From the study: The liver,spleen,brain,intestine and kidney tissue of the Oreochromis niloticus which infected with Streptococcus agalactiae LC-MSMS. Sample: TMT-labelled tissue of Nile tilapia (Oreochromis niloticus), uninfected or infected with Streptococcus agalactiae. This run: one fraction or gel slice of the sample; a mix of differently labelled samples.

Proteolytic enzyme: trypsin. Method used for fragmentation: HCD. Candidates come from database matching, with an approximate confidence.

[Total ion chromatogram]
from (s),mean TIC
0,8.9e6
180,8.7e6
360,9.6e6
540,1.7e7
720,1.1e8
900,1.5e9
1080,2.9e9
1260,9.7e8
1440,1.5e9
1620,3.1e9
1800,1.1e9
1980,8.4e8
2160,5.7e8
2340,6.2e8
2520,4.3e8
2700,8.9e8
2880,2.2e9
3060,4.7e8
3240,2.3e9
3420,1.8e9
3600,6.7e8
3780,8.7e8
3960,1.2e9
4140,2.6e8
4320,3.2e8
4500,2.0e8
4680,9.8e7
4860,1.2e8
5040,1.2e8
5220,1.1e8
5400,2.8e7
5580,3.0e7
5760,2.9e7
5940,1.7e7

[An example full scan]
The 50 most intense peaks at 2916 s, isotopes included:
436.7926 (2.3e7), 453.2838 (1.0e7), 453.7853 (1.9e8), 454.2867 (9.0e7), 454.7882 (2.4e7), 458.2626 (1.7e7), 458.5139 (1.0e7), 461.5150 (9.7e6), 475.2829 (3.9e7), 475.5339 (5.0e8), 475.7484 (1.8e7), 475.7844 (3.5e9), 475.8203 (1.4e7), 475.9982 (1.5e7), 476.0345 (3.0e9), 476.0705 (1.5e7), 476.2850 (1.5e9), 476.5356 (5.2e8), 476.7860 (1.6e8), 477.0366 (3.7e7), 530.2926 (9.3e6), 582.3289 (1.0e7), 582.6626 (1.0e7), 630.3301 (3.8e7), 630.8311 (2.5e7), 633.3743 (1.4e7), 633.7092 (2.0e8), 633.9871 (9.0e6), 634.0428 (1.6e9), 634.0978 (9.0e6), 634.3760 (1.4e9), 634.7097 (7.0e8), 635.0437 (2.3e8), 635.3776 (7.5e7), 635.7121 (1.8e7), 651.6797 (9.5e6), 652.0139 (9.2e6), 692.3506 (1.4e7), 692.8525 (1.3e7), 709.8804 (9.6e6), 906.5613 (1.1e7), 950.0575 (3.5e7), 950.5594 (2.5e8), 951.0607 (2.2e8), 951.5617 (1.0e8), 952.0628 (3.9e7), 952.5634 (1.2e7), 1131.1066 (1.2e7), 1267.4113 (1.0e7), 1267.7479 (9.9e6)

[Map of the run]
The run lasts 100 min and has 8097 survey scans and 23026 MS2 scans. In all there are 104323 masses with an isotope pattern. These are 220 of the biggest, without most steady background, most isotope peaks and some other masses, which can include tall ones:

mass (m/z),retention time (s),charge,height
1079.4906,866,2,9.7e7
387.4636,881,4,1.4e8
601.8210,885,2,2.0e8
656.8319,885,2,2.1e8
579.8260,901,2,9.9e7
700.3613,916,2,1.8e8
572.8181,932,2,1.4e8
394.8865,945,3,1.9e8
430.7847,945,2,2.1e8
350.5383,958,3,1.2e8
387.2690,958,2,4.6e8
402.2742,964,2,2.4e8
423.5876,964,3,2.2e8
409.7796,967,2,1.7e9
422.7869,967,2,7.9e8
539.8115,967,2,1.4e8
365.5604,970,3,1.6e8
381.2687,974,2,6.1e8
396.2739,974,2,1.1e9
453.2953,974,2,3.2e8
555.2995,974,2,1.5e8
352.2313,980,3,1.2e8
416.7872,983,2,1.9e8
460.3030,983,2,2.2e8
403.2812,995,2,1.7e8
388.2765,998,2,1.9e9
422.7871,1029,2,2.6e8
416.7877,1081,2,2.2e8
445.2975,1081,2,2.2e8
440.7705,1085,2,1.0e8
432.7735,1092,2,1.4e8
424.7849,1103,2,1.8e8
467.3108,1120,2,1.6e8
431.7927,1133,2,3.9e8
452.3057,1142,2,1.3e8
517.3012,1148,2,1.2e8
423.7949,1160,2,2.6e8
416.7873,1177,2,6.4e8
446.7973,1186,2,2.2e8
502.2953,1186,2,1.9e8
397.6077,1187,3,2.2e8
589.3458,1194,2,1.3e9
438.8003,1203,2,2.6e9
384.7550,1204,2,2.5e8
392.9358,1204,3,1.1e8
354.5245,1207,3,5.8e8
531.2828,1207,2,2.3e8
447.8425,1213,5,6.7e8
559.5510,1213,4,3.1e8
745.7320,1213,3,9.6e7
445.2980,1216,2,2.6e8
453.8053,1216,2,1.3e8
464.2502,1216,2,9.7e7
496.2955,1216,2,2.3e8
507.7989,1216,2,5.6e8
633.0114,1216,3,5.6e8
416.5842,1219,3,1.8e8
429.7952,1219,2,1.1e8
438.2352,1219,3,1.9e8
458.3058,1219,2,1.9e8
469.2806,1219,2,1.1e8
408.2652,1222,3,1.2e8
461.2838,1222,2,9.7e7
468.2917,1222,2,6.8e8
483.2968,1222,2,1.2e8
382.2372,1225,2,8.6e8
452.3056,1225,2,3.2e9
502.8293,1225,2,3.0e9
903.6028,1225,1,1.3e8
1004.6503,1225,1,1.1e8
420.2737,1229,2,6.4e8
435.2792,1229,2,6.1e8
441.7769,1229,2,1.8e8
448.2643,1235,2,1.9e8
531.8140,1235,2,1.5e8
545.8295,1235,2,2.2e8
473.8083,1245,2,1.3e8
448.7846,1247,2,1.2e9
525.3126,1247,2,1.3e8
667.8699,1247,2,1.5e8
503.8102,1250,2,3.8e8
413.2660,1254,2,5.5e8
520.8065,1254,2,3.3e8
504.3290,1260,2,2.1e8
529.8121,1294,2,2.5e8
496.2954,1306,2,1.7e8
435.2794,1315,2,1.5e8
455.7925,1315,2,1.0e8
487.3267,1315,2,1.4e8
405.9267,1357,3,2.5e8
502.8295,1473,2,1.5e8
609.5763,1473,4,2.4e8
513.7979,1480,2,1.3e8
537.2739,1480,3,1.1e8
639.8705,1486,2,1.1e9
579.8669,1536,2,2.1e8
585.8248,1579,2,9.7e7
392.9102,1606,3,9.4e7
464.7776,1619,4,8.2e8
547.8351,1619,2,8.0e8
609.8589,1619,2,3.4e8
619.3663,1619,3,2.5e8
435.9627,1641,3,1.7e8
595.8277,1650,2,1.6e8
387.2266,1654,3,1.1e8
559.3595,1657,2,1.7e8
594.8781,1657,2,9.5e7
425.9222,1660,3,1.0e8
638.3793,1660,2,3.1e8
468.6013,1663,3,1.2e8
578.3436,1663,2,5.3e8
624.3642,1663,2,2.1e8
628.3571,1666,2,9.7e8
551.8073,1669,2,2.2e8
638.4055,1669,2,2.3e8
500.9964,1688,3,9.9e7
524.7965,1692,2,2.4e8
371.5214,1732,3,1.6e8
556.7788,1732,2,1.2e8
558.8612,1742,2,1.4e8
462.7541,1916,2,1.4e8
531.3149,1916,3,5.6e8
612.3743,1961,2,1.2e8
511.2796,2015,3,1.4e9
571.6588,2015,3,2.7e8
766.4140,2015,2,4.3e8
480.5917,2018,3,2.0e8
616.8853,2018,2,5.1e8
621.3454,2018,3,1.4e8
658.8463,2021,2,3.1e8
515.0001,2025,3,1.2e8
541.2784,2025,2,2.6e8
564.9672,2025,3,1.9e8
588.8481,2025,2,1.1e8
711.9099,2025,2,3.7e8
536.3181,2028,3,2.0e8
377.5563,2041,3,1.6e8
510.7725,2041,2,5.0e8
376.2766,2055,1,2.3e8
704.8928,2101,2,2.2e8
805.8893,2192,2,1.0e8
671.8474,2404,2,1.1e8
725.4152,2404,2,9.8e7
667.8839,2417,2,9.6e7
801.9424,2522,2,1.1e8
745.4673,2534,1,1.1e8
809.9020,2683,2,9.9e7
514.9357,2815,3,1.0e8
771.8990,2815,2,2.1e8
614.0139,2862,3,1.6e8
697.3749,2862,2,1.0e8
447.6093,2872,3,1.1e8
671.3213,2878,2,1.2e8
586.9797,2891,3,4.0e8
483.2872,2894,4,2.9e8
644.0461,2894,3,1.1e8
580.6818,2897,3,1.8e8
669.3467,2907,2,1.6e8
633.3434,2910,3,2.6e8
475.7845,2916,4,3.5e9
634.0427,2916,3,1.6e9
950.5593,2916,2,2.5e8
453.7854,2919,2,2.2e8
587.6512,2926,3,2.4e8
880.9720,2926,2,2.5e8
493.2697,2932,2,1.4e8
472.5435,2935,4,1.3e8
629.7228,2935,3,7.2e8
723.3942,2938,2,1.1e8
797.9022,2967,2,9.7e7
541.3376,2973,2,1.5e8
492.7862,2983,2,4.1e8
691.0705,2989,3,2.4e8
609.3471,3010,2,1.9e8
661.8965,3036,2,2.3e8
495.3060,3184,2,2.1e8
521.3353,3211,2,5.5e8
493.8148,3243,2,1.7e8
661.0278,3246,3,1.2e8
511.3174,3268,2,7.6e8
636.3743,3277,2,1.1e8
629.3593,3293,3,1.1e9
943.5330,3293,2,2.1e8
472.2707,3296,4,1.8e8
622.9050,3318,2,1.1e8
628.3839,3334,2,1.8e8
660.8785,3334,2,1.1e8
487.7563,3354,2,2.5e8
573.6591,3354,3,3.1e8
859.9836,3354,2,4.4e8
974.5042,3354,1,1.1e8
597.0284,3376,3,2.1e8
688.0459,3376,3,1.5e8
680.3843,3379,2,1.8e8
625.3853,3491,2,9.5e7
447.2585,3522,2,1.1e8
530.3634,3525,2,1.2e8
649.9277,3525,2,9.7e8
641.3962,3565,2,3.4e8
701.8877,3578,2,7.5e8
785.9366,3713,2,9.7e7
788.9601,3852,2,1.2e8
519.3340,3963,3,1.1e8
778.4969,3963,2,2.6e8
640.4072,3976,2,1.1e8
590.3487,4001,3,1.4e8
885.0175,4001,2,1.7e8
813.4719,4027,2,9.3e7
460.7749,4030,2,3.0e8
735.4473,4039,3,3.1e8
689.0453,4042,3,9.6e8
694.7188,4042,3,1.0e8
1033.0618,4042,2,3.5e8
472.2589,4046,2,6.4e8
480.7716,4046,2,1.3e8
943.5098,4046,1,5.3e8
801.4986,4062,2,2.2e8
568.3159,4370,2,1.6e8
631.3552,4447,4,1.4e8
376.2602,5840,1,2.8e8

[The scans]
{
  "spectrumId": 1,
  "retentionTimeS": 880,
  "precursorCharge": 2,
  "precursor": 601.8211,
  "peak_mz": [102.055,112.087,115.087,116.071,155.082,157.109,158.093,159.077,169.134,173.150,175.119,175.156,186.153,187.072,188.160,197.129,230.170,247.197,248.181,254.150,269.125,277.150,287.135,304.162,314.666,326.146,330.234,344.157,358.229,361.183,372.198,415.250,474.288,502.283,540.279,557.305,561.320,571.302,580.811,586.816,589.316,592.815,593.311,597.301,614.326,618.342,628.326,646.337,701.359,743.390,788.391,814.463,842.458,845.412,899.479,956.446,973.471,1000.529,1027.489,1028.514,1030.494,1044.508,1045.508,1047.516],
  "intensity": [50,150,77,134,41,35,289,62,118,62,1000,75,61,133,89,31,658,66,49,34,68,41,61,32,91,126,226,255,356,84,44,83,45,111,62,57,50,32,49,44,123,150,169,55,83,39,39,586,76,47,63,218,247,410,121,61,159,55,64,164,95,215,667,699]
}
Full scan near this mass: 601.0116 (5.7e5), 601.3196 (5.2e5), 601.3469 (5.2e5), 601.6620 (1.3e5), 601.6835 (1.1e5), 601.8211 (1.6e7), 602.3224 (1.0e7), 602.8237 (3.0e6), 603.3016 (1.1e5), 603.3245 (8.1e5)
First choice: [+229.1629]-QGSSGPVGER (confidence 99%)
Fragment annotation: 102.06 = immonium E; 112.09 = immonium R-NH3; 155.08 = int GP; 157.11 = y1-H2O; 158.09 = y1-NH3; 159.08 = int GE-CO; 169.13 = int PV-CO; 175.12 = y1; 187.07 = int GE; 197.13 = int PV; 230.17 = whole tag; 254.15 = int GPV; 287.14 = y2-NH3; 304.16 = y2; 330.23 = a1; 344.16 = y3-NH3; 358.23 = b1; 361.18 = y3; 415.25 = b2; 474.29 = a3; 502.28 = b3; 540.28 = y5-NH3; 557.31 = y5; 561.32 = a4; 571.30 = b4-H2O; 589.32 = b4; 592.82 = precursor-H2O(2+); 593.31 = precursor-NH3(2+); 597.30 = y6-NH3; 614.33 = y6; 618.34 = a5; 628.33 = b5-H2O; 646.34 = b5; 701.36 = y7; 743.39 = b6; 788.39 = y8; 814.46 = a7; 842.46 = b7; 845.41 = y9; 899.48 = b8; 1000.53 = a9; 1028.51 = b9

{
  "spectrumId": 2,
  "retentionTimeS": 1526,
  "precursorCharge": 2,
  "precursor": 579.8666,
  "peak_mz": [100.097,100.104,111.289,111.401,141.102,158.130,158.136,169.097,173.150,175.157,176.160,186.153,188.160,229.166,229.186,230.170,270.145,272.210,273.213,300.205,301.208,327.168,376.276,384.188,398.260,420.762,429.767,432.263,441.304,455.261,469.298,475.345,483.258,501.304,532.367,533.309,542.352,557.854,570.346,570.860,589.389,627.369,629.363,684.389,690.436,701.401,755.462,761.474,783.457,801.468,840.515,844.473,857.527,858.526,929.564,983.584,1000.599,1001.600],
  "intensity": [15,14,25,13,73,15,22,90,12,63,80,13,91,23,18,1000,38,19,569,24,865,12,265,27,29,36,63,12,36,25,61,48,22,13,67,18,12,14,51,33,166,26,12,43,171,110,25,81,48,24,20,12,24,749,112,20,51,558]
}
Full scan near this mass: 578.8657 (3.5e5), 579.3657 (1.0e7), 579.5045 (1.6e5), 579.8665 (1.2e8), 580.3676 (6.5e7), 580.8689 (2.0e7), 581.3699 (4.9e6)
First choice: [+229.1629]-APATGGVK[+229.1629] (confidence 99%)
Fragment annotation: 141.10 = int PA-CO; 169.10 = int PA; 230.17 = whole tag; 270.15 = int PAT; 273.21 = a1; 301.21 = b1; 327.17 = int PATG; 376.28 = y1; 384.19 = int PATGG; 398.26 = b2; 420.76 = y7-H2O(2+); 429.77 = y7(2+); 441.30 = a3; 469.30 = b3; 475.35 = y2; 483.26 = int PATGGV; 532.37 = y3; 542.35 = a4; 570.35 = b4; 570.86 = precursor-H2O(2+); 589.39 = y4; 627.37 = b5; 684.39 = b6; 690.44 = y5; 755.46 = a7; 761.47 = y6; 783.46 = b7; 840.52 = y7-H2O; 858.53 = y7

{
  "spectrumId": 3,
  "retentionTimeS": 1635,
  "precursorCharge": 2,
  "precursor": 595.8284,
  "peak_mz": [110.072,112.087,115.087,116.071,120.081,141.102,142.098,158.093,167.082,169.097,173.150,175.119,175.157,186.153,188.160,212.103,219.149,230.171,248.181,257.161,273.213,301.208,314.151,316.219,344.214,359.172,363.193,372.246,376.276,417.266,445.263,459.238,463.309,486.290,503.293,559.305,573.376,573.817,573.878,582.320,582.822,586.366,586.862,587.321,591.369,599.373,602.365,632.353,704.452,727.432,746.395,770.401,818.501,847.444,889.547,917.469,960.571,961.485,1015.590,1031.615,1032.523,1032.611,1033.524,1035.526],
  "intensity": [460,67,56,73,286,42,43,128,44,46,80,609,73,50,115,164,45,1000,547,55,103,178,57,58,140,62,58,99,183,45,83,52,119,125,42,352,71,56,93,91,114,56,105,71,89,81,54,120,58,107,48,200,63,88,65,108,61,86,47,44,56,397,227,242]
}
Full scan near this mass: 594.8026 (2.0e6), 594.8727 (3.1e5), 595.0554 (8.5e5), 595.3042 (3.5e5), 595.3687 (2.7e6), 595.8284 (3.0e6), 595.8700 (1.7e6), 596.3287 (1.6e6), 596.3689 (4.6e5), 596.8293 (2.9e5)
First choice: [+229.1629]-NTNPNFVR (confidence 99%)
Fragment annotation: 112.09 = immonium R-NH3; 120.08 = immonium F; 158.09 = y1-NH3; 175.12 = y1; 230.17 = whole tag; 257.16 = y2-NH3; 316.22 = a1; 344.21 = b1; 359.17 = int PNF; 417.27 = a2; 445.26 = b2; 559.31 = b3; 587.32 = precursor-NH3(2+); 632.35 = y5; 746.40 = y6; 770.40 = b5; 847.44 = y7; 917.47 = b6

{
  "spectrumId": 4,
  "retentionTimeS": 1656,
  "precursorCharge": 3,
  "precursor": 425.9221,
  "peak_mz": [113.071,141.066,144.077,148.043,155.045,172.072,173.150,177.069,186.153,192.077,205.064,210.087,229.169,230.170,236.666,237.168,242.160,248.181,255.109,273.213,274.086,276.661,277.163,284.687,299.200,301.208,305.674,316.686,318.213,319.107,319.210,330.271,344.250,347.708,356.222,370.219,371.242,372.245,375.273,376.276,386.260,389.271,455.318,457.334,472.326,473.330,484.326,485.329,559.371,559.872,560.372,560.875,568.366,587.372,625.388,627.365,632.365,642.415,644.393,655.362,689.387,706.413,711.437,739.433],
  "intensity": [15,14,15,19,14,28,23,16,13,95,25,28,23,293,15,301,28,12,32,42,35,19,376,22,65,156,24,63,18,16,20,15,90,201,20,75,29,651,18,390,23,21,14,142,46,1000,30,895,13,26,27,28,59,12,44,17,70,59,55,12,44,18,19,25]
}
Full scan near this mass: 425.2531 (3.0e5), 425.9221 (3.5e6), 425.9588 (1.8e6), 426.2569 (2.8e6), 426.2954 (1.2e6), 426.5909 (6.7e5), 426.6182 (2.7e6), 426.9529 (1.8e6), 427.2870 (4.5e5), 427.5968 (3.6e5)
First choice: [+229.1629]-AAIM[+15.9949]GNPK[+229.1629] (confidence 99%)
Fragment annotation: 144.08 = int GN-CO; 172.07 = int GN; 177.07 = int M[+15.9949]G-CO; 205.06 = int M[+15.9949]G; 230.17 = whole tag; 237.17 = y2(2+); 273.21 = a1; 301.21 = b1; 319.11 = int M[+15.9949]GN; 344.25 = a2; 372.25 = b2; 376.28 = y1; 455.32 = y2-H2O; 457.33 = a3; 473.33 = y2; 485.33 = b3; 568.37 = b4-CH4SO; 587.37 = y3; 625.39 = b5-CH4SO; 627.37 = y4-NH3; 632.37 = b4; 644.39 = y4; 689.39 = b5; 739.43 = b6-CH4SO

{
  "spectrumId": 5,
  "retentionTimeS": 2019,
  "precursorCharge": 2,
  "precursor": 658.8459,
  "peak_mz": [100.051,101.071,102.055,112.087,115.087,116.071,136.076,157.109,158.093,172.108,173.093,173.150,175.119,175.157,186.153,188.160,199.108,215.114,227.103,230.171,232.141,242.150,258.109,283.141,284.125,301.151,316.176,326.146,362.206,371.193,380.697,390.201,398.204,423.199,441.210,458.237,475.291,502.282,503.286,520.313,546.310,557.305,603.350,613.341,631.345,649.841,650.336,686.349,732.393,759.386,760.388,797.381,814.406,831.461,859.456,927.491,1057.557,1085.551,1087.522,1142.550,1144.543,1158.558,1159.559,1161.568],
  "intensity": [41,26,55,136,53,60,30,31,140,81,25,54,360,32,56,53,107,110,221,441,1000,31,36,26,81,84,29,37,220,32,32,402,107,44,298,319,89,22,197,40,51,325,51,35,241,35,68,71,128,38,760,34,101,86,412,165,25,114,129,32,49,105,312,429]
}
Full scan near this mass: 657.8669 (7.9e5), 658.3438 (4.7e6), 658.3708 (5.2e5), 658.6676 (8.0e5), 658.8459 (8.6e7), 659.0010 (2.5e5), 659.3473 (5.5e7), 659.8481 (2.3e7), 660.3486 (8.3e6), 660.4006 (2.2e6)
First choice: [+229.1629]-C[+57.0215]LQEVPEGR (confidence 99%)
Fragment annotation: 101.07 = immonium Q; 102.06 = immonium E; 112.09 = immonium R-NH3; 157.11 = y1-H2O; 158.09 = y1-NH3; 175.12 = y1; 199.11 = int PE-CO; 215.11 = y2-NH3; 227.10 = int PE; 230.17 = whole tag; 232.14 = y2; 242.15 = int LQ; 258.11 = int QE; 284.13 = int PEG; 362.21 = a1; 371.19 = int LQE; 390.20 = b1; 441.21 = y4-NH3; 458.24 = y4; 475.29 = a2; 503.29 = b2; 557.31 = y5; 603.35 = a3; 631.35 = b3; 649.84 = precursor-H2O(2+); 650.34 = precursor-NH3(2+); 686.35 = y6; 732.39 = a4; 760.39 = b4; 797.38 = y7-NH3; 814.41 = y7; 831.46 = a5; 859.46 = b5; 927.49 = y8; 1057.56 = a7; 1085.55 = b7

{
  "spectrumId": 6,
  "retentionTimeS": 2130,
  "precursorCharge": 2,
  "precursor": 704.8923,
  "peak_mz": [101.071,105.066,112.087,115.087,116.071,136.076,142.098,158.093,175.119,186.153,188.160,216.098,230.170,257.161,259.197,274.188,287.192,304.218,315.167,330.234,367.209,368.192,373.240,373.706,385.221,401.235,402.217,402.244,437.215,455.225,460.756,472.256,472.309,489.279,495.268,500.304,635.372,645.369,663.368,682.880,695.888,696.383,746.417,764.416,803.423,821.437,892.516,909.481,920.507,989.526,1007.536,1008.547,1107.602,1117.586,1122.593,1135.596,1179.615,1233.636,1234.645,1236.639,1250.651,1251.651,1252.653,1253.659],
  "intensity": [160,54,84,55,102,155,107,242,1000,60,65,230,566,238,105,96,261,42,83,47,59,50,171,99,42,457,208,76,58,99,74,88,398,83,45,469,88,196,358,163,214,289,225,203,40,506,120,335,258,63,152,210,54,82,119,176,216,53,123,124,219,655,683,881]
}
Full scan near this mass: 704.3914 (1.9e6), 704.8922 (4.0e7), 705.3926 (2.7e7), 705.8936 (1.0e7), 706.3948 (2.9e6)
First choice: [+229.1629]-GNVYTGVSQVR (confidence 99%)
Fragment annotation: 101.07 = immonium Q; 112.09 = immonium R-NH3; 136.08 = immonium Y; 158.09 = y1-NH3; 175.12 = y1; 216.10 = int SQ; 230.17 = whole tag; 257.16 = y2-NH3; 259.20 = a1; 274.19 = y2; 287.19 = b1; 315.17 = int VSQ; 373.24 = a2; 385.22 = y3-NH3; 401.24 = b2; 402.24 = y3; 472.26 = y4-NH3; 472.31 = a3; 489.28 = y4; 500.30 = b3; 635.37 = a4; 645.37 = y6; 663.37 = b4; 695.89 = precursor-H2O(2+); 696.38 = precursor-NH3(2+); 746.42 = y7; 764.42 = b5; 803.42 = b6-H2O; 821.44 = b6; 892.52 = a7; 909.48 = y8; 920.51 = b7; 989.53 = b8-H2O; 1007.54 = b8; 1008.55 = y9; 1107.60 = a9; 1117.59 = b9-H2O; 1122.59 = y10; 1135.60 = b9

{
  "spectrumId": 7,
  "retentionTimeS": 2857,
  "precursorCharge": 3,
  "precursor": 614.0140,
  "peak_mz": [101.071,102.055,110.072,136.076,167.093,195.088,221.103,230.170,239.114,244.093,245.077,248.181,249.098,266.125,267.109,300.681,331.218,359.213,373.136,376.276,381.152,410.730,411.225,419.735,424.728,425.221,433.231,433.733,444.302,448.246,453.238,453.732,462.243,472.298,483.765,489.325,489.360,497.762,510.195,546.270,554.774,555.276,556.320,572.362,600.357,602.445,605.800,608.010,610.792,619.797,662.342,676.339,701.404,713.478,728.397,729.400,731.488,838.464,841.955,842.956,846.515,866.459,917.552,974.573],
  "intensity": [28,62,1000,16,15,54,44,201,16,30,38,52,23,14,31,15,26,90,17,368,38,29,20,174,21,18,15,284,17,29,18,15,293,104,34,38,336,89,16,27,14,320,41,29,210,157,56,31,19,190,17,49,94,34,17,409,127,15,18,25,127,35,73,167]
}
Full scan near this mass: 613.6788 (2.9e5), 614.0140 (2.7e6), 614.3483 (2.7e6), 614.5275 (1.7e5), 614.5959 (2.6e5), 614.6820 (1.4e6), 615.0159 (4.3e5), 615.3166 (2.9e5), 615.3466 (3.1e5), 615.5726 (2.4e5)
First choice: [+229.1629]-ELQEHGADELLK[+229.1629] (confidence 99%)
Fragment annotation: 101.07 = immonium Q; 102.06 = immonium E; 110.07 = immonium H; 167.09 = int HG-CO; 195.09 = int HG; 230.17 = whole tag; 239.11 = int EH-CO; 244.09 = int GAD; 245.08 = int DE; 249.10 = int EH-H2O; 266.13 = int HGA; 267.11 = int EH; 331.22 = a1; 359.21 = b1; 373.14 = int GADE; 376.28 = y1; 381.15 = int HGAD; 424.73 = b5-H2O(2+); 425.22 = b5-NH3(2+); 433.73 = b5(2+); 444.30 = a2; 453.24 = b6-H2O(2+); 453.73 = b6-NH3(2+); 462.24 = b6(2+); 472.30 = b2; 489.36 = y2; 497.76 = b7(2+); 546.27 = b8-H2O(2+); 555.28 = b8(2+); 556.32 = y8(2+); 572.36 = a3; 600.36 = b3; 602.45 = y3; 608.01 = precursor-H2O(3+); 610.79 = b9-H2O(2+); 619.80 = b9(2+); 676.34 = b10(2+); 701.40 = a4; 713.48 = y4-H2O; 729.40 = b4; 731.49 = y4; 838.46 = a5; 846.52 = y5; 866.46 = b5; 917.55 = y6; 974.57 = y7

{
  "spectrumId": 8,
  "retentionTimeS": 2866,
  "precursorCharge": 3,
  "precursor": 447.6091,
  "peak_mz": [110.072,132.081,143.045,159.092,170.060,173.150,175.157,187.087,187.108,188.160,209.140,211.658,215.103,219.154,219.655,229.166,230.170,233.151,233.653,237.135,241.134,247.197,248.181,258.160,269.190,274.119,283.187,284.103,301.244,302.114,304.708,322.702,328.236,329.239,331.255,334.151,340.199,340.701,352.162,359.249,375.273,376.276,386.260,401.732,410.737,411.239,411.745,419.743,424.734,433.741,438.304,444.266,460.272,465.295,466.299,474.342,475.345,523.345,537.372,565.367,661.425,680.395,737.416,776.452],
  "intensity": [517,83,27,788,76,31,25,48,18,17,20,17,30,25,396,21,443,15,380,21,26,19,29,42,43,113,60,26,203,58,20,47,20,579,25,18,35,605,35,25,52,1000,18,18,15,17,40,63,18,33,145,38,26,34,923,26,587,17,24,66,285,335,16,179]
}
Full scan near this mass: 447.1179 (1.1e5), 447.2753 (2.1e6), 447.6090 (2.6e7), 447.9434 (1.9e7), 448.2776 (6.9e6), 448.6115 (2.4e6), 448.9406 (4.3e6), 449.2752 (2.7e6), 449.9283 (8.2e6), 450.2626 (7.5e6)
First choice: [+229.1629]-VHVDWVK[+229.1629] (confidence 99%)
Fragment annotation: 110.07 = immonium H; 159.09 = immonium W; 187.11 = int VD-CO; 209.14 = int HV-CO; 215.10 = int VD; 230.17 = whole tag; 233.65 = b2(2+); 237.14 = int HV; 274.12 = int DW-CO; 283.19 = b3(2+); 301.24 = a1; 302.11 = int DW; 322.70 = y3-NH3(2+); 329.24 = b1; 340.70 = b4(2+); 352.16 = int HVD; 359.25 = y1-NH3; 376.28 = y1; 424.73 = b5-H2O(2+); 433.74 = b5(2+); 438.30 = a2; 466.30 = b2; 475.35 = y2; 537.37 = a3; 565.37 = b3; 661.43 = y3; 680.40 = b4; 776.45 = y4

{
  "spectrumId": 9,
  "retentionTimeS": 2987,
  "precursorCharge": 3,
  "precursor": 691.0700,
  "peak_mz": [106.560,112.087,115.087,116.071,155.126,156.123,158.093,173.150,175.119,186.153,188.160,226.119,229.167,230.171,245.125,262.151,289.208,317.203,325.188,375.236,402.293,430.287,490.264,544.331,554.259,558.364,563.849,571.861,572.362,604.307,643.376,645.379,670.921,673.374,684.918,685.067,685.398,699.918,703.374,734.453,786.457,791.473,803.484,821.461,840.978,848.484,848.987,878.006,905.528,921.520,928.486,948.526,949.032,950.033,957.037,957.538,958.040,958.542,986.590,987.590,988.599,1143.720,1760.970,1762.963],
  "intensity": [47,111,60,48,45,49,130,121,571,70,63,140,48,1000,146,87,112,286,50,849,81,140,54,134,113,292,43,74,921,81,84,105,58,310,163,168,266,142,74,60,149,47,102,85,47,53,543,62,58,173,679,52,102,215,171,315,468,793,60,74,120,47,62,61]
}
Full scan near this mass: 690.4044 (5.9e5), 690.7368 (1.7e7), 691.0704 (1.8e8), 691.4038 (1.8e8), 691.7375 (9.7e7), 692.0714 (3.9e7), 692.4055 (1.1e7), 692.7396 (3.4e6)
First choice: [+229.1629]-SINELK[+229.1629]PQVNDLSR (confidence 99%)
Fragment annotation: 112.09 = immonium R-NH3; 158.09 = y1-NH3; 175.12 = y1; 226.12 = int PQ; 230.17 = whole tag; 245.13 = y2-NH3; 262.15 = y2; 289.21 = a1; 317.20 = b1; 325.19 = int PQV; 375.24 = y3; 402.29 = a2; 430.29 = b2; 490.26 = y4; 544.33 = b3; 554.26 = int PQVND; 563.85 = b6-NH3(2+); 572.36 = b6(2+); 604.31 = y5; 643.38 = y9(2+); 645.38 = a4; 673.37 = b4; 684.92 = b8(2+); 685.07 = precursor-H2O(3+); 685.40 = precursor-NH3(3+); 699.92 = y10(2+); 703.37 = y6; 734.45 = b9(2+); 786.46 = b5; 791.47 = b10(2+); 821.46 = y12(2+); 848.99 = b11(2+); 878.01 = y13(2+); 905.53 = b12(2+); 928.49 = y8; 1143.72 = b6

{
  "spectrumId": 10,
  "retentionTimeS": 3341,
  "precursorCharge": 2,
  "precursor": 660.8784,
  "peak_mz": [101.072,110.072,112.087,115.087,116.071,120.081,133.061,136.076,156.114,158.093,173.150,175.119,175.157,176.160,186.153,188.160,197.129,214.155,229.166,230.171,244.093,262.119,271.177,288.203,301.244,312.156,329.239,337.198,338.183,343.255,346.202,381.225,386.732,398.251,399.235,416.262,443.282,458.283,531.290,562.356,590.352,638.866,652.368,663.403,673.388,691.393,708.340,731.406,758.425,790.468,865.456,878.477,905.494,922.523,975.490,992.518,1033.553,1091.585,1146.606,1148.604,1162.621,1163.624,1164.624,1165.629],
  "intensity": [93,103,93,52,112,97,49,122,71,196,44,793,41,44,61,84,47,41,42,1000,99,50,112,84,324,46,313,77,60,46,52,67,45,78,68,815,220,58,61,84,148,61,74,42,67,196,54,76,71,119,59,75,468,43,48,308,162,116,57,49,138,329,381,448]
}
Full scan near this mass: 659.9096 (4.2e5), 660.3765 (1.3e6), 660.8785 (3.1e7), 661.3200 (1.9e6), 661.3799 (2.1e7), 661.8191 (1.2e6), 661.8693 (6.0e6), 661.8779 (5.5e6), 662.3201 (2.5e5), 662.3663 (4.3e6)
First choice: [+229.1629]-VNFTVDQIR (confidence 99%)
Fragment annotation: 101.07 = immonium Q; 112.09 = immonium R-NH3; 120.08 = immonium F; 158.09 = y1-NH3; 175.12 = y1; 230.17 = whole tag; 244.09 = int DQ; 262.12 = int NF; 271.18 = y2-NH3; 288.20 = y2; 301.24 = a1; 329.24 = b1; 398.25 = y3-H2O; 399.24 = y3-NH3; 416.26 = y3; 443.28 = b2; 531.29 = y4; 562.36 = a3; 590.35 = b3; 652.37 = precursor-NH3(2+); 663.40 = a4; 673.39 = b4-H2O; 691.39 = b4; 731.41 = y6; 790.47 = b5; 878.48 = y7; 905.49 = b6; 975.49 = y8-NH3; 992.52 = y8; 1033.55 = b7

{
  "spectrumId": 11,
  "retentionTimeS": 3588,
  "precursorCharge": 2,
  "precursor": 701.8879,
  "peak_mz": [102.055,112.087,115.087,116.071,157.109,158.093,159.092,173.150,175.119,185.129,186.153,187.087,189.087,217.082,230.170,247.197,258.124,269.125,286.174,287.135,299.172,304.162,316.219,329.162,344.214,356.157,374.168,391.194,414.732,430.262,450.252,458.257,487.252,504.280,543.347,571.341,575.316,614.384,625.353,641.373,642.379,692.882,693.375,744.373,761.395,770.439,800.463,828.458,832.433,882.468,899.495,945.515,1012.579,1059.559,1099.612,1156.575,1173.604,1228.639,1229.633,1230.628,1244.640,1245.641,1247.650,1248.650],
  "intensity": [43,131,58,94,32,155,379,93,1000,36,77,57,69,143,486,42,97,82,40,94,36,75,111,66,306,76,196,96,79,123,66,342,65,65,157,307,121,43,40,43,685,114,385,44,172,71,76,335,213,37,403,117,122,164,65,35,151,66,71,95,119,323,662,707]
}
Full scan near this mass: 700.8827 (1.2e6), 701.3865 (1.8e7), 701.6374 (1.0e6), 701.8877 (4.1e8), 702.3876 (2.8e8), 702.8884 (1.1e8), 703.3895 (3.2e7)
First choice: [+229.1629]-NNLAWALSER (confidence 99%)
Fragment annotation: 102.06 = immonium E; 112.09 = immonium R-NH3; 157.11 = y1-H2O; 158.09 = y1-NH3; 159.09 = immonium W; 175.12 = y1; 185.13 = int LA; 189.09 = int SE-CO; 217.08 = int SE; 230.17 = whole tag; 258.12 = int AW; 287.14 = y2-NH3; 299.17 = int NLA; 304.16 = y2; 316.22 = a1; 329.16 = int AWA; 344.21 = b1; 374.17 = y3-NH3; 391.19 = y3; 430.26 = a2; 458.26 = b2; 487.25 = y4-NH3; 504.28 = y4; 543.35 = a3; 571.34 = b3; 575.32 = y5; 614.38 = a4; 625.35 = b4-NH3; 642.38 = b4; 692.88 = precursor-H2O(2+); 693.38 = precursor-NH3(2+); 744.37 = y6-NH3; 761.40 = y6; 800.46 = a5; 828.46 = b5; 832.43 = y7; 882.47 = b6-NH3; 899.50 = b6; 945.52 = y8; 1012.58 = b7; 1059.56 = y9; 1099.61 = b8

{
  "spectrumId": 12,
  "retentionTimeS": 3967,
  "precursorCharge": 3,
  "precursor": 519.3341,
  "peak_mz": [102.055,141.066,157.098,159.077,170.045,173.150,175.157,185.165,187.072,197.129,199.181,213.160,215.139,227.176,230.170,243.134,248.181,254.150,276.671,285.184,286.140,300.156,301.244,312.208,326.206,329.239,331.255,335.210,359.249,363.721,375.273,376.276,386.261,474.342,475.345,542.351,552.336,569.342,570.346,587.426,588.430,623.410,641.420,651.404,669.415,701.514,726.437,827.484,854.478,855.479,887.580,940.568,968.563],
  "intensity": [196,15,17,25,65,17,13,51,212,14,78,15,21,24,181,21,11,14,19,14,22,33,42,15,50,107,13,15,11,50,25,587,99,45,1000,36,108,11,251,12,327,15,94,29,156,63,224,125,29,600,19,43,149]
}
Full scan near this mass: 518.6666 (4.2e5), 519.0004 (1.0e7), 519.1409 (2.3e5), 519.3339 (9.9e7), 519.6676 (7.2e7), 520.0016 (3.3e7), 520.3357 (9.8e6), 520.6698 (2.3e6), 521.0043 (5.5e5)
First choice: [+229.1629]-VGPSVGELIVK[+229.1629] (confidence 99%)
Fragment annotation: 102.06 = immonium E; 157.10 = int VG; 159.08 = int GE-CO; 185.17 = int IV-CO; 187.07 = int GE; 199.18 = int LI-CO; 213.16 = int IV; 215.14 = int EL-CO; 227.18 = int LI; 230.17 = whole tag; 243.13 = int EL; 286.14 = int VGE; 300.16 = int GEL; 301.24 = a1; 329.24 = b1; 359.25 = y1-NH3; 376.28 = y1; 386.26 = b2; 475.35 = y2; 542.35 = a4; 552.34 = b4-H2O; 570.35 = b4; 588.43 = y3; 641.42 = a5; 651.40 = b5-H2O; 669.42 = b5; 701.51 = y4; 726.44 = b6; 827.48 = a7; 855.48 = b7; 887.58 = y6; 940.57 = a8; 968.56 = b8

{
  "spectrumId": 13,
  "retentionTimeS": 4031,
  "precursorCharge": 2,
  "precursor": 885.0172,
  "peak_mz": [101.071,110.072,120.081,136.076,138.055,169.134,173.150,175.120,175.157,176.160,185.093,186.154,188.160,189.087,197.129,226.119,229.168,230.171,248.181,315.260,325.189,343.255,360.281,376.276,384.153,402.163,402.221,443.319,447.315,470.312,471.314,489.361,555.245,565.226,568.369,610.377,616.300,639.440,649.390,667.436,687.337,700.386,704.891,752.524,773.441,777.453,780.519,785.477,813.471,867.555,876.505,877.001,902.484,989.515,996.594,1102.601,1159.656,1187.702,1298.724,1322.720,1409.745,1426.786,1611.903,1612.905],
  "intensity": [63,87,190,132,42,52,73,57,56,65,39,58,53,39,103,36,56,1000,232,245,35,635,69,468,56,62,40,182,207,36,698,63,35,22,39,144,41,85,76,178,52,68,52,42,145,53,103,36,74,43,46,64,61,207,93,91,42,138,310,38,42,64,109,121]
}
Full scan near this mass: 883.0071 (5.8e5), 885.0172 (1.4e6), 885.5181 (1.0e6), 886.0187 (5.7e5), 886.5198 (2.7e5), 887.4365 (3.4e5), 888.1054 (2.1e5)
First choice: [+229.1629]-LQPVISEYYAK[+229.1629] (confidence 99%)
Fragment annotation: 101.07 = immonium Q; 136.08 = immonium Y; 169.13 = int PV-CO; 197.13 = int PV; 226.12 = int QP; 230.17 = whole tag; 315.26 = a1; 325.19 = int QPV; 343.26 = b1; 376.28 = y1; 443.32 = a2; 447.32 = y2; 471.31 = b2; 568.37 = b3; 610.38 = y3; 639.44 = a4; 667.44 = b4; 704.89 = y10-H2O(2+); 752.52 = a5; 773.44 = y4; 780.52 = b5; 867.56 = b6; 876.51 = precursor-NH3(2+); 877.00 = precursor-NH3(2+) M+1; 902.48 = y5; 989.52 = y6; 996.59 = b7; 1102.60 = y7; 1159.66 = b8; 1298.72 = y9; 1322.72 = b9; 1409.75 = y10-NH3; 1426.79 = y10

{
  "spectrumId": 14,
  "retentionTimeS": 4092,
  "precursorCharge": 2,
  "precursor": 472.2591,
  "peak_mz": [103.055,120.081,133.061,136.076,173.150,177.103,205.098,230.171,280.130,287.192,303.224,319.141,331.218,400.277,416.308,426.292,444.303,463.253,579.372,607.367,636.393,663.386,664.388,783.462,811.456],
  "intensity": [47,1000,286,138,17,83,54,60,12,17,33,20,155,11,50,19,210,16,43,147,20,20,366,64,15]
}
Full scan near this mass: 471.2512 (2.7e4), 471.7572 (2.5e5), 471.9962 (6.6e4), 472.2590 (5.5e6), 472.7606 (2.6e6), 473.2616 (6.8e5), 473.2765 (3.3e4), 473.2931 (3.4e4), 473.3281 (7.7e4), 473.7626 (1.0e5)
First choice: [+229.1629]-TLYGFGG (confidence 98%)
Fragment annotation: 120.08 = immonium F; 133.06 = y2; 136.08 = immonium Y; 177.10 = int GF-CO; 205.10 = int GF; 230.17 = whole tag; 280.13 = y3; 303.22 = a1; 319.14 = y4-H2O; 331.22 = b1; 416.31 = a2; 426.29 = b2-H2O; 444.30 = b2; 463.25 = precursor-H2O(2+); 579.37 = a3; 607.37 = b3; 636.39 = a4; 664.39 = b4; 783.46 = a5; 811.46 = b5

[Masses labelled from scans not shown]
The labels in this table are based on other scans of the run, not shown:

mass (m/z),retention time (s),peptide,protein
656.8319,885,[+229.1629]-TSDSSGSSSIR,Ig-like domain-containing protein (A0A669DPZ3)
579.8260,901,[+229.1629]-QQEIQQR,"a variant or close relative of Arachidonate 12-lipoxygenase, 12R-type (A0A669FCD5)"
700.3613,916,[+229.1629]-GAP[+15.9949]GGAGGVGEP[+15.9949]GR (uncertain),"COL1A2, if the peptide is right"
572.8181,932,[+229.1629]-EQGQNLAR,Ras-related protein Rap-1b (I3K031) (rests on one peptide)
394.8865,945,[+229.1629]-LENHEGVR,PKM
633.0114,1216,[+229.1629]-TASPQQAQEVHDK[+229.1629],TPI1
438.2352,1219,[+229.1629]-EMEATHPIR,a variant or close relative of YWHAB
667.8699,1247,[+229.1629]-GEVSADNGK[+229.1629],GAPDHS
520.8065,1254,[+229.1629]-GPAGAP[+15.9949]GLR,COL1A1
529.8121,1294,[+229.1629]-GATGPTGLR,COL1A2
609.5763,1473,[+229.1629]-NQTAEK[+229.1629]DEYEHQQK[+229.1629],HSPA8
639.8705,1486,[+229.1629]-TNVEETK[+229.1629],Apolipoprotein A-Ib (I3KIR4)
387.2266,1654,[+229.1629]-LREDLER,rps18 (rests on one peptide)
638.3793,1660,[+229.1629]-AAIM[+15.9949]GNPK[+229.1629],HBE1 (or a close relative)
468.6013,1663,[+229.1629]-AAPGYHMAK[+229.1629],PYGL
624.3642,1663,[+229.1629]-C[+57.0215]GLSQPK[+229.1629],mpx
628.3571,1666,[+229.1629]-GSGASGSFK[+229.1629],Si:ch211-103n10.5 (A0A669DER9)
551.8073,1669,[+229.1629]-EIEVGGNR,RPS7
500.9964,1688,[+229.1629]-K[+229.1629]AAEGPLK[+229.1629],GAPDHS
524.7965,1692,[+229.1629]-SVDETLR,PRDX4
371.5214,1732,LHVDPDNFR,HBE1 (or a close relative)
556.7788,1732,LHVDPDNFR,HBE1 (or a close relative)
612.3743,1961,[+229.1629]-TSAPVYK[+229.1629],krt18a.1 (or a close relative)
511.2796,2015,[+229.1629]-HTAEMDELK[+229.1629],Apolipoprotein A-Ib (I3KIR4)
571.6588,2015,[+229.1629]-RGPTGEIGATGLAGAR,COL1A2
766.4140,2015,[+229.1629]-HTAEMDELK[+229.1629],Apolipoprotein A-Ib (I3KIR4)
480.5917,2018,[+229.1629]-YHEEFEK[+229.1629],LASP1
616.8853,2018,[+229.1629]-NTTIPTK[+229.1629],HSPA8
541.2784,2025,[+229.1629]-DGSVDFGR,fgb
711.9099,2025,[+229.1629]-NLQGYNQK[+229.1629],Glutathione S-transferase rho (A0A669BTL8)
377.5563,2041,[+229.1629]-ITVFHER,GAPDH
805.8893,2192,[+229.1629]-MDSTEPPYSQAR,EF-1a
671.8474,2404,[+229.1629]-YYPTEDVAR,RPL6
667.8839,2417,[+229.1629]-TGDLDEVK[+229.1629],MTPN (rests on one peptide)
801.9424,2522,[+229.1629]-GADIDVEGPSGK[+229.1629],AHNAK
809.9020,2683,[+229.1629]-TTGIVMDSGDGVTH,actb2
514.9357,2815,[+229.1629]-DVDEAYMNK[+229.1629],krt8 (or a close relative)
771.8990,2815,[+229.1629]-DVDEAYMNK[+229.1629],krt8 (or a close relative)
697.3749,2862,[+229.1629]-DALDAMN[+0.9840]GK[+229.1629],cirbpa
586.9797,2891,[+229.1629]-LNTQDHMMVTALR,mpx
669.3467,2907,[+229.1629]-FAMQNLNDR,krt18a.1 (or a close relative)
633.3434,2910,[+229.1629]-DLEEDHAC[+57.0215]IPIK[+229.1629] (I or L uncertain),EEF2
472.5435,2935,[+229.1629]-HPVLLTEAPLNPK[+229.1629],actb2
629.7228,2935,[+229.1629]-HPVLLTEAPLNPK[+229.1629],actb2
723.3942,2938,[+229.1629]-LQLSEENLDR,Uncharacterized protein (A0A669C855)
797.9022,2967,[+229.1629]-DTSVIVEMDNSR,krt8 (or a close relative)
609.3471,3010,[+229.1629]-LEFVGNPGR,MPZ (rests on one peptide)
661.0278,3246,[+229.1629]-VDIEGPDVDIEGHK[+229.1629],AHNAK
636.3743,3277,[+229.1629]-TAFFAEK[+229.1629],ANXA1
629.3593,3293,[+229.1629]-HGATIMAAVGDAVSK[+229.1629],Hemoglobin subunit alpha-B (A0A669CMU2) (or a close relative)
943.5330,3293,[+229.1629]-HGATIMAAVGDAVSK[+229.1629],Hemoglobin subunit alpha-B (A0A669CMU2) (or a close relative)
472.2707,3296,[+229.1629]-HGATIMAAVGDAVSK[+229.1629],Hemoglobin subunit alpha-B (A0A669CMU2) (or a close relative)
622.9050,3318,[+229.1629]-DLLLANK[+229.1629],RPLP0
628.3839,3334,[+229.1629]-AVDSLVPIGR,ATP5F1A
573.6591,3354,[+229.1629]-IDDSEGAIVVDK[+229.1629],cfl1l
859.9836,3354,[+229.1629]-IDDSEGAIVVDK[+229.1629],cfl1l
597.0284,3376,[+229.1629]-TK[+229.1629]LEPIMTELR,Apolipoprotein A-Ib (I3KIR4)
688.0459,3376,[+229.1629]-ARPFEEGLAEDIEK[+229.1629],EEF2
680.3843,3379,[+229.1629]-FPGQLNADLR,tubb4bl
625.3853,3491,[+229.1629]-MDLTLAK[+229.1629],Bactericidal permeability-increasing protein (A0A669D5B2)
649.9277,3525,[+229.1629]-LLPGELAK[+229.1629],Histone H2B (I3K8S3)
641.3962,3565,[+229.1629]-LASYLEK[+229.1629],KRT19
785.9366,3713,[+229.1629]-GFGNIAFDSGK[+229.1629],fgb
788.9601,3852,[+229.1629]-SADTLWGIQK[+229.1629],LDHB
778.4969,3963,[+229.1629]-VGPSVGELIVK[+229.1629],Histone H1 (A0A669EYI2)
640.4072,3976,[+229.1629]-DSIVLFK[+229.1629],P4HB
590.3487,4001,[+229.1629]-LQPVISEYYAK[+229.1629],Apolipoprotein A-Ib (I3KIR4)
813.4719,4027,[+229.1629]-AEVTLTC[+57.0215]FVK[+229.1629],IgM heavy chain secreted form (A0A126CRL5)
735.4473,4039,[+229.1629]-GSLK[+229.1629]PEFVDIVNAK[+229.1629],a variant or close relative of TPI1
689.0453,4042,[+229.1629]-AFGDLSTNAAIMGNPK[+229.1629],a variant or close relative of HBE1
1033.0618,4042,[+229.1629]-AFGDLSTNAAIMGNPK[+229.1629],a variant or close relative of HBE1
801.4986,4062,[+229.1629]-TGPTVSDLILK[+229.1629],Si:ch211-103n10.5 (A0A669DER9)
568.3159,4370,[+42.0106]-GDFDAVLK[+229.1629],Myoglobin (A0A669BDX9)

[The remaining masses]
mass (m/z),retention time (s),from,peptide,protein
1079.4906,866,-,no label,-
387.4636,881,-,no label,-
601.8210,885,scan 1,[+229.1629]-QGSSGPVGER,COL1A3
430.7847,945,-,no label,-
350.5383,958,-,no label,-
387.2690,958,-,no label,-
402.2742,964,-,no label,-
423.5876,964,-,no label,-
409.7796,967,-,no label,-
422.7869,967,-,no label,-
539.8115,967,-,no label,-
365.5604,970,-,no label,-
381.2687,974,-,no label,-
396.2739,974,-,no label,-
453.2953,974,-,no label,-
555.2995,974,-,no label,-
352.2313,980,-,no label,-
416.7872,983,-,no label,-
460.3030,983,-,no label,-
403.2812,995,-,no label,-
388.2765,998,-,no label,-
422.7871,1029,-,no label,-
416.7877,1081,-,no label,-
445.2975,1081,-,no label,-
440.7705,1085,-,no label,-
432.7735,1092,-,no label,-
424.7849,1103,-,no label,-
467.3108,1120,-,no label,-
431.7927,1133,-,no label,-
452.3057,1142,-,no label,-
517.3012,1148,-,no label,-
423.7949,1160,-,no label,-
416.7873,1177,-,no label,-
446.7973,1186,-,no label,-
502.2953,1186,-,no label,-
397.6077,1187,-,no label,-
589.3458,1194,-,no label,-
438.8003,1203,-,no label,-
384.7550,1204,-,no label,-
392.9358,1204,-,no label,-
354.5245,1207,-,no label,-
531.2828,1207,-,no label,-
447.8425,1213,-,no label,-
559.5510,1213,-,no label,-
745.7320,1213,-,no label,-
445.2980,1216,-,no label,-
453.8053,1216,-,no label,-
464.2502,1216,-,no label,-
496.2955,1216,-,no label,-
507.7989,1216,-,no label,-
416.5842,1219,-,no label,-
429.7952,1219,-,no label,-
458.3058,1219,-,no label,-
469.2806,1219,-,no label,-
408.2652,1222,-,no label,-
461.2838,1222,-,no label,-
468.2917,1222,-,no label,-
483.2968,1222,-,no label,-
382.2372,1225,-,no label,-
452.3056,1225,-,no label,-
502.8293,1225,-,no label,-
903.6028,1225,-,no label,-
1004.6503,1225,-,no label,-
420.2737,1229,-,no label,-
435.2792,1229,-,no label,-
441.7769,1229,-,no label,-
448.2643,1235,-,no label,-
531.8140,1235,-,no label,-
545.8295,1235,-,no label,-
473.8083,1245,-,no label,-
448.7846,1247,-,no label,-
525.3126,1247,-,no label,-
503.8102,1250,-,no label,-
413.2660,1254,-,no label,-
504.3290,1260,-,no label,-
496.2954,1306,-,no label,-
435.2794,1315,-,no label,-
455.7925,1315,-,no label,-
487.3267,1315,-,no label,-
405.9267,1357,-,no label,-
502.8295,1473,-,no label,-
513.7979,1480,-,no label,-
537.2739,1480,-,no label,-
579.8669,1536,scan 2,[+229.1629]-APATGGVK[+229.1629],Core Histone H2A/H2B/H3 domain-containing protein (A0A669BLF9)
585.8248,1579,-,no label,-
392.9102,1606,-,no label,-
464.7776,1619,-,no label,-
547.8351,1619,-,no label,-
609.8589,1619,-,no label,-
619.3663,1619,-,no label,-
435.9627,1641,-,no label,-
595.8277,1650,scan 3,[+229.1629]-NTNPNFVR,MYH9
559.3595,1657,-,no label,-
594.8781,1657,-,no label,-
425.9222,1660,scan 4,[+229.1629]-AAIM[+15.9949]GNPK[+229.1629],HBE1 (or a close relative)
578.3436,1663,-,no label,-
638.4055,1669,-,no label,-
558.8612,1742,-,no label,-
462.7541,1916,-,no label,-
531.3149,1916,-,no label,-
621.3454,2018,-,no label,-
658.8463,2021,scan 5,[+229.1629]-C[+57.0215]LQEVPEGR,Serotransferrin (I3JU26)
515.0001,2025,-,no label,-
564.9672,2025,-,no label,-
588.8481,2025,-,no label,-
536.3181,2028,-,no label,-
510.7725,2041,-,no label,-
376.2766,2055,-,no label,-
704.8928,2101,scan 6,[+229.1629]-GNVYTGVSQVR,IgM heavy chain secreted form (A0A126CRL5)
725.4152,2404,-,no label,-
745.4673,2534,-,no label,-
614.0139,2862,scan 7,[+229.1629]-ELQEHGADELLK[+229.1629],ARPC2
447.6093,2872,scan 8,[+229.1629]-VHVDWVK[+229.1629],CAP1
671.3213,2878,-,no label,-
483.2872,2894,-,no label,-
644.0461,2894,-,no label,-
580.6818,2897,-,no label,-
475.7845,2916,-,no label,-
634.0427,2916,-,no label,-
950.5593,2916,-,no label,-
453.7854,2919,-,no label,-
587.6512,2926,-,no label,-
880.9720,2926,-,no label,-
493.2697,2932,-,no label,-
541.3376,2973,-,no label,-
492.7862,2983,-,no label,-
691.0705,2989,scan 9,[+229.1629]-SINELK[+229.1629]PQVNDLSR,fgb
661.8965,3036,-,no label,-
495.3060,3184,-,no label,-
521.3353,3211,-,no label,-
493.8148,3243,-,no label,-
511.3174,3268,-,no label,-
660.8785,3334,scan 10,[+229.1629]-VNFTVDQIR,EEF2
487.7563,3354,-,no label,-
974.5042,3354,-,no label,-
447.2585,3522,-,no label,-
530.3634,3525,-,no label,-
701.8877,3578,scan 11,[+229.1629]-NNLAWALSER,Hemoglobin subunit alpha-B (A0A669CMU2) (or a close relative)
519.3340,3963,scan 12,[+229.1629]-VGPSVGELIVK[+229.1629],Histone H1 (A0A669EYI2)
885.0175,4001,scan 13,[+229.1629]-LQPVISEYYAK[+229.1629],Apolipoprotein A-Ib (I3KIR4)
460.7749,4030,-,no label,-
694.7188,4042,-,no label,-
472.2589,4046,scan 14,[+229.1629]-TLYGFGG,Histone H4 (P62796)
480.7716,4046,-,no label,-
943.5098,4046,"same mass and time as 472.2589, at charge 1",[+229.1629]-TLYGFGG,Histone H4 (P62796)
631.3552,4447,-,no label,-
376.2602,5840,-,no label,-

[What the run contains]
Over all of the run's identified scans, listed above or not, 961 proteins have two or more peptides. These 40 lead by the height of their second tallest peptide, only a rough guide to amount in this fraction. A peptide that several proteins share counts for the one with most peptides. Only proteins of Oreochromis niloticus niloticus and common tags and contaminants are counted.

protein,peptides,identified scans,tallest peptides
"Apolipoprotein A-Ib (LOC100708634, I3KIR4)",8,40,1.4e9 1.1e9 2.1e8
"Hemoglobin subunit alpha-B (LOC109201896, A0A669CMU2)",19,110,1.1e9 7.5e8 6.1e7
"Actin, beta 2 (actb2, A0A669D472)",25,98,2.6e9 7.2e8 3.1e8
"Hemoglobin subunit epsilon 1 (HBE1, A0A669DNM1)",19,150,9.6e8 3.1e8 1.6e8
"Triosephosphate isomerase (TPI1, A0A669F7U7)",17,35,5.6e8 3.1e8 6.6e7
Histone H1 (A0A669EYI2),4,27,1.8e9 2.6e8 6.6e6
"Collagen type I alpha 2 (COL1A2, G9M6I6)",9,34,2.7e8 2.5e8 1.8e8
"Fibrinogen beta chain (fgb, I3K9D6)",14,60,2.6e8 2.4e8 9.7e7
"Heat shock protein 8 (HSPA8, I3JAU8)",11,36,5.1e8 2.4e8 4.9e7
Si:ch211-103n10.5 (A0A669DER9),4,12,9.7e8 2.2e8 1.5e7
"Myeloid-specific peroxidase (mpx, I3J6I9)",13,30,4.0e8 2.1e8 6.3e7
"Myosin-9 (MYH9, A0A669EBV6)",27,61,1.6e8 1.6e8 7.7e7
"Eukaryotic translation elongation factor 2 (EEF2, A0A669D405)",10,21,2.6e8 1.5e8 1.1e8
"Keratin 18a, tandem duplicate 1 (krt18a.1, I3JRH6)",7,14,1.6e8 1.2e8 4.1e7
"AHNAK nucleoprotein (AHNAK, A0A669F3B5)",14,44,1.2e8 1.1e8 4.8e7
"Elongation factor 1-alpha (EF-1a, Q8UW60)",12,51,2.5e8 1.0e8 3.9e7
"Glyceraldehyde-3-phosphate dehydrogenase (GAPDHS, A0A669F4W8)",8,21,1.5e8 9.9e7 5.1e7
"Keratin 8 (krt8, I3JRI8)",15,48,2.1e8 9.7e7 9.1e7
IgM heavy chain secreted form (A0A126CRL5),8,35,2.2e8 9.3e7 3.2e7
"Large ribosomal subunit protein eL6 (RPL6, I3KAE2)",4,9,1.1e8 9.0e7 2.8e6
Histone H4 (P62796),3,23,6.4e8 8.2e7 9.0e6
"Glyceraldehyde-3-phosphate dehydrogenase (GAPDH, A0A669BCB7)",5,11,1.6e8 7.4e7 4.5e7
"EF-hand domain-containing protein (zgc:153867, I3K290)",5,12,3.4e8 7.3e7 3.8e7
"Collagen type I alpha 1 (COL1A1, G9M6I5)",8,22,3.3e8 7.2e7 6.8e7
"Protein disulfide-isomerase (P4HB, I3J5M6)",3,8,1.1e8 6.3e7 3.2e6
"Arachidonate 12-lipoxygenase, 12R-type (LOC100706043, A0A669FCD5)",10,24,9.9e7 6.1e7 1.4e7
"Progranulin (LOC109196647, C7E2T9)",9,17,8.0e7 6.1e7 1.4e7
"Adenylyl cyclase-associated protein (CAP1, I3K7S3)",8,13,1.1e8 5.6e7 4.9e6
"Collagen type I alpha 3 (COL1A3, G9M6I7)",7,24,2.0e8 5.5e7 7.4e6
"Moesin a (MSN, A0A669F777)",17,40,5.4e7 5.4e7 3.9e7
"Cofilin 1 (non-muscle), like (cfl1l, I3JUP2)",4,30,4.4e8 5.4e7 2.0e7
"ATP synthase subunit alpha (ATP5F1A, A0A669CDH3)",6,13,1.8e8 4.9e7 8.8e6
"Bactericidal permeability-increasing protein (LOC100695019, A0A669D5B2)",2,8,9.5e7 4.4e7
"IQ motif containing GTPase activating protein 1 (IQGAP1, A0A669CAF0)",11,21,6.0e7 4.3e7 2.4e7
"Myosin, heavy chain b (LOC100701798, A0A669BWI2)",24,55,4.4e7 4.1e7 3.9e7
"ADP/ATP translocase (SLC25A5, I3J3U8)",8,17,6.4e7 3.9e7 3.7e7
"Transgelin (TAGLN, A0A669BAB9)",5,13,4.2e7 3.7e7 3.5e7
"Phosphoglycerate kinase (PGK2, I3KL67)",3,11,3.9e7 3.7e7 1.4e6
"Clathrin heavy chain (cltca, A0A669DRM3)",7,16,3.9e7 3.6e7 5.9e6
"Metalloendopeptidase (LOC100699707, A0A669CGE3)",6,10,7.4e7 3.6e7 2.7e7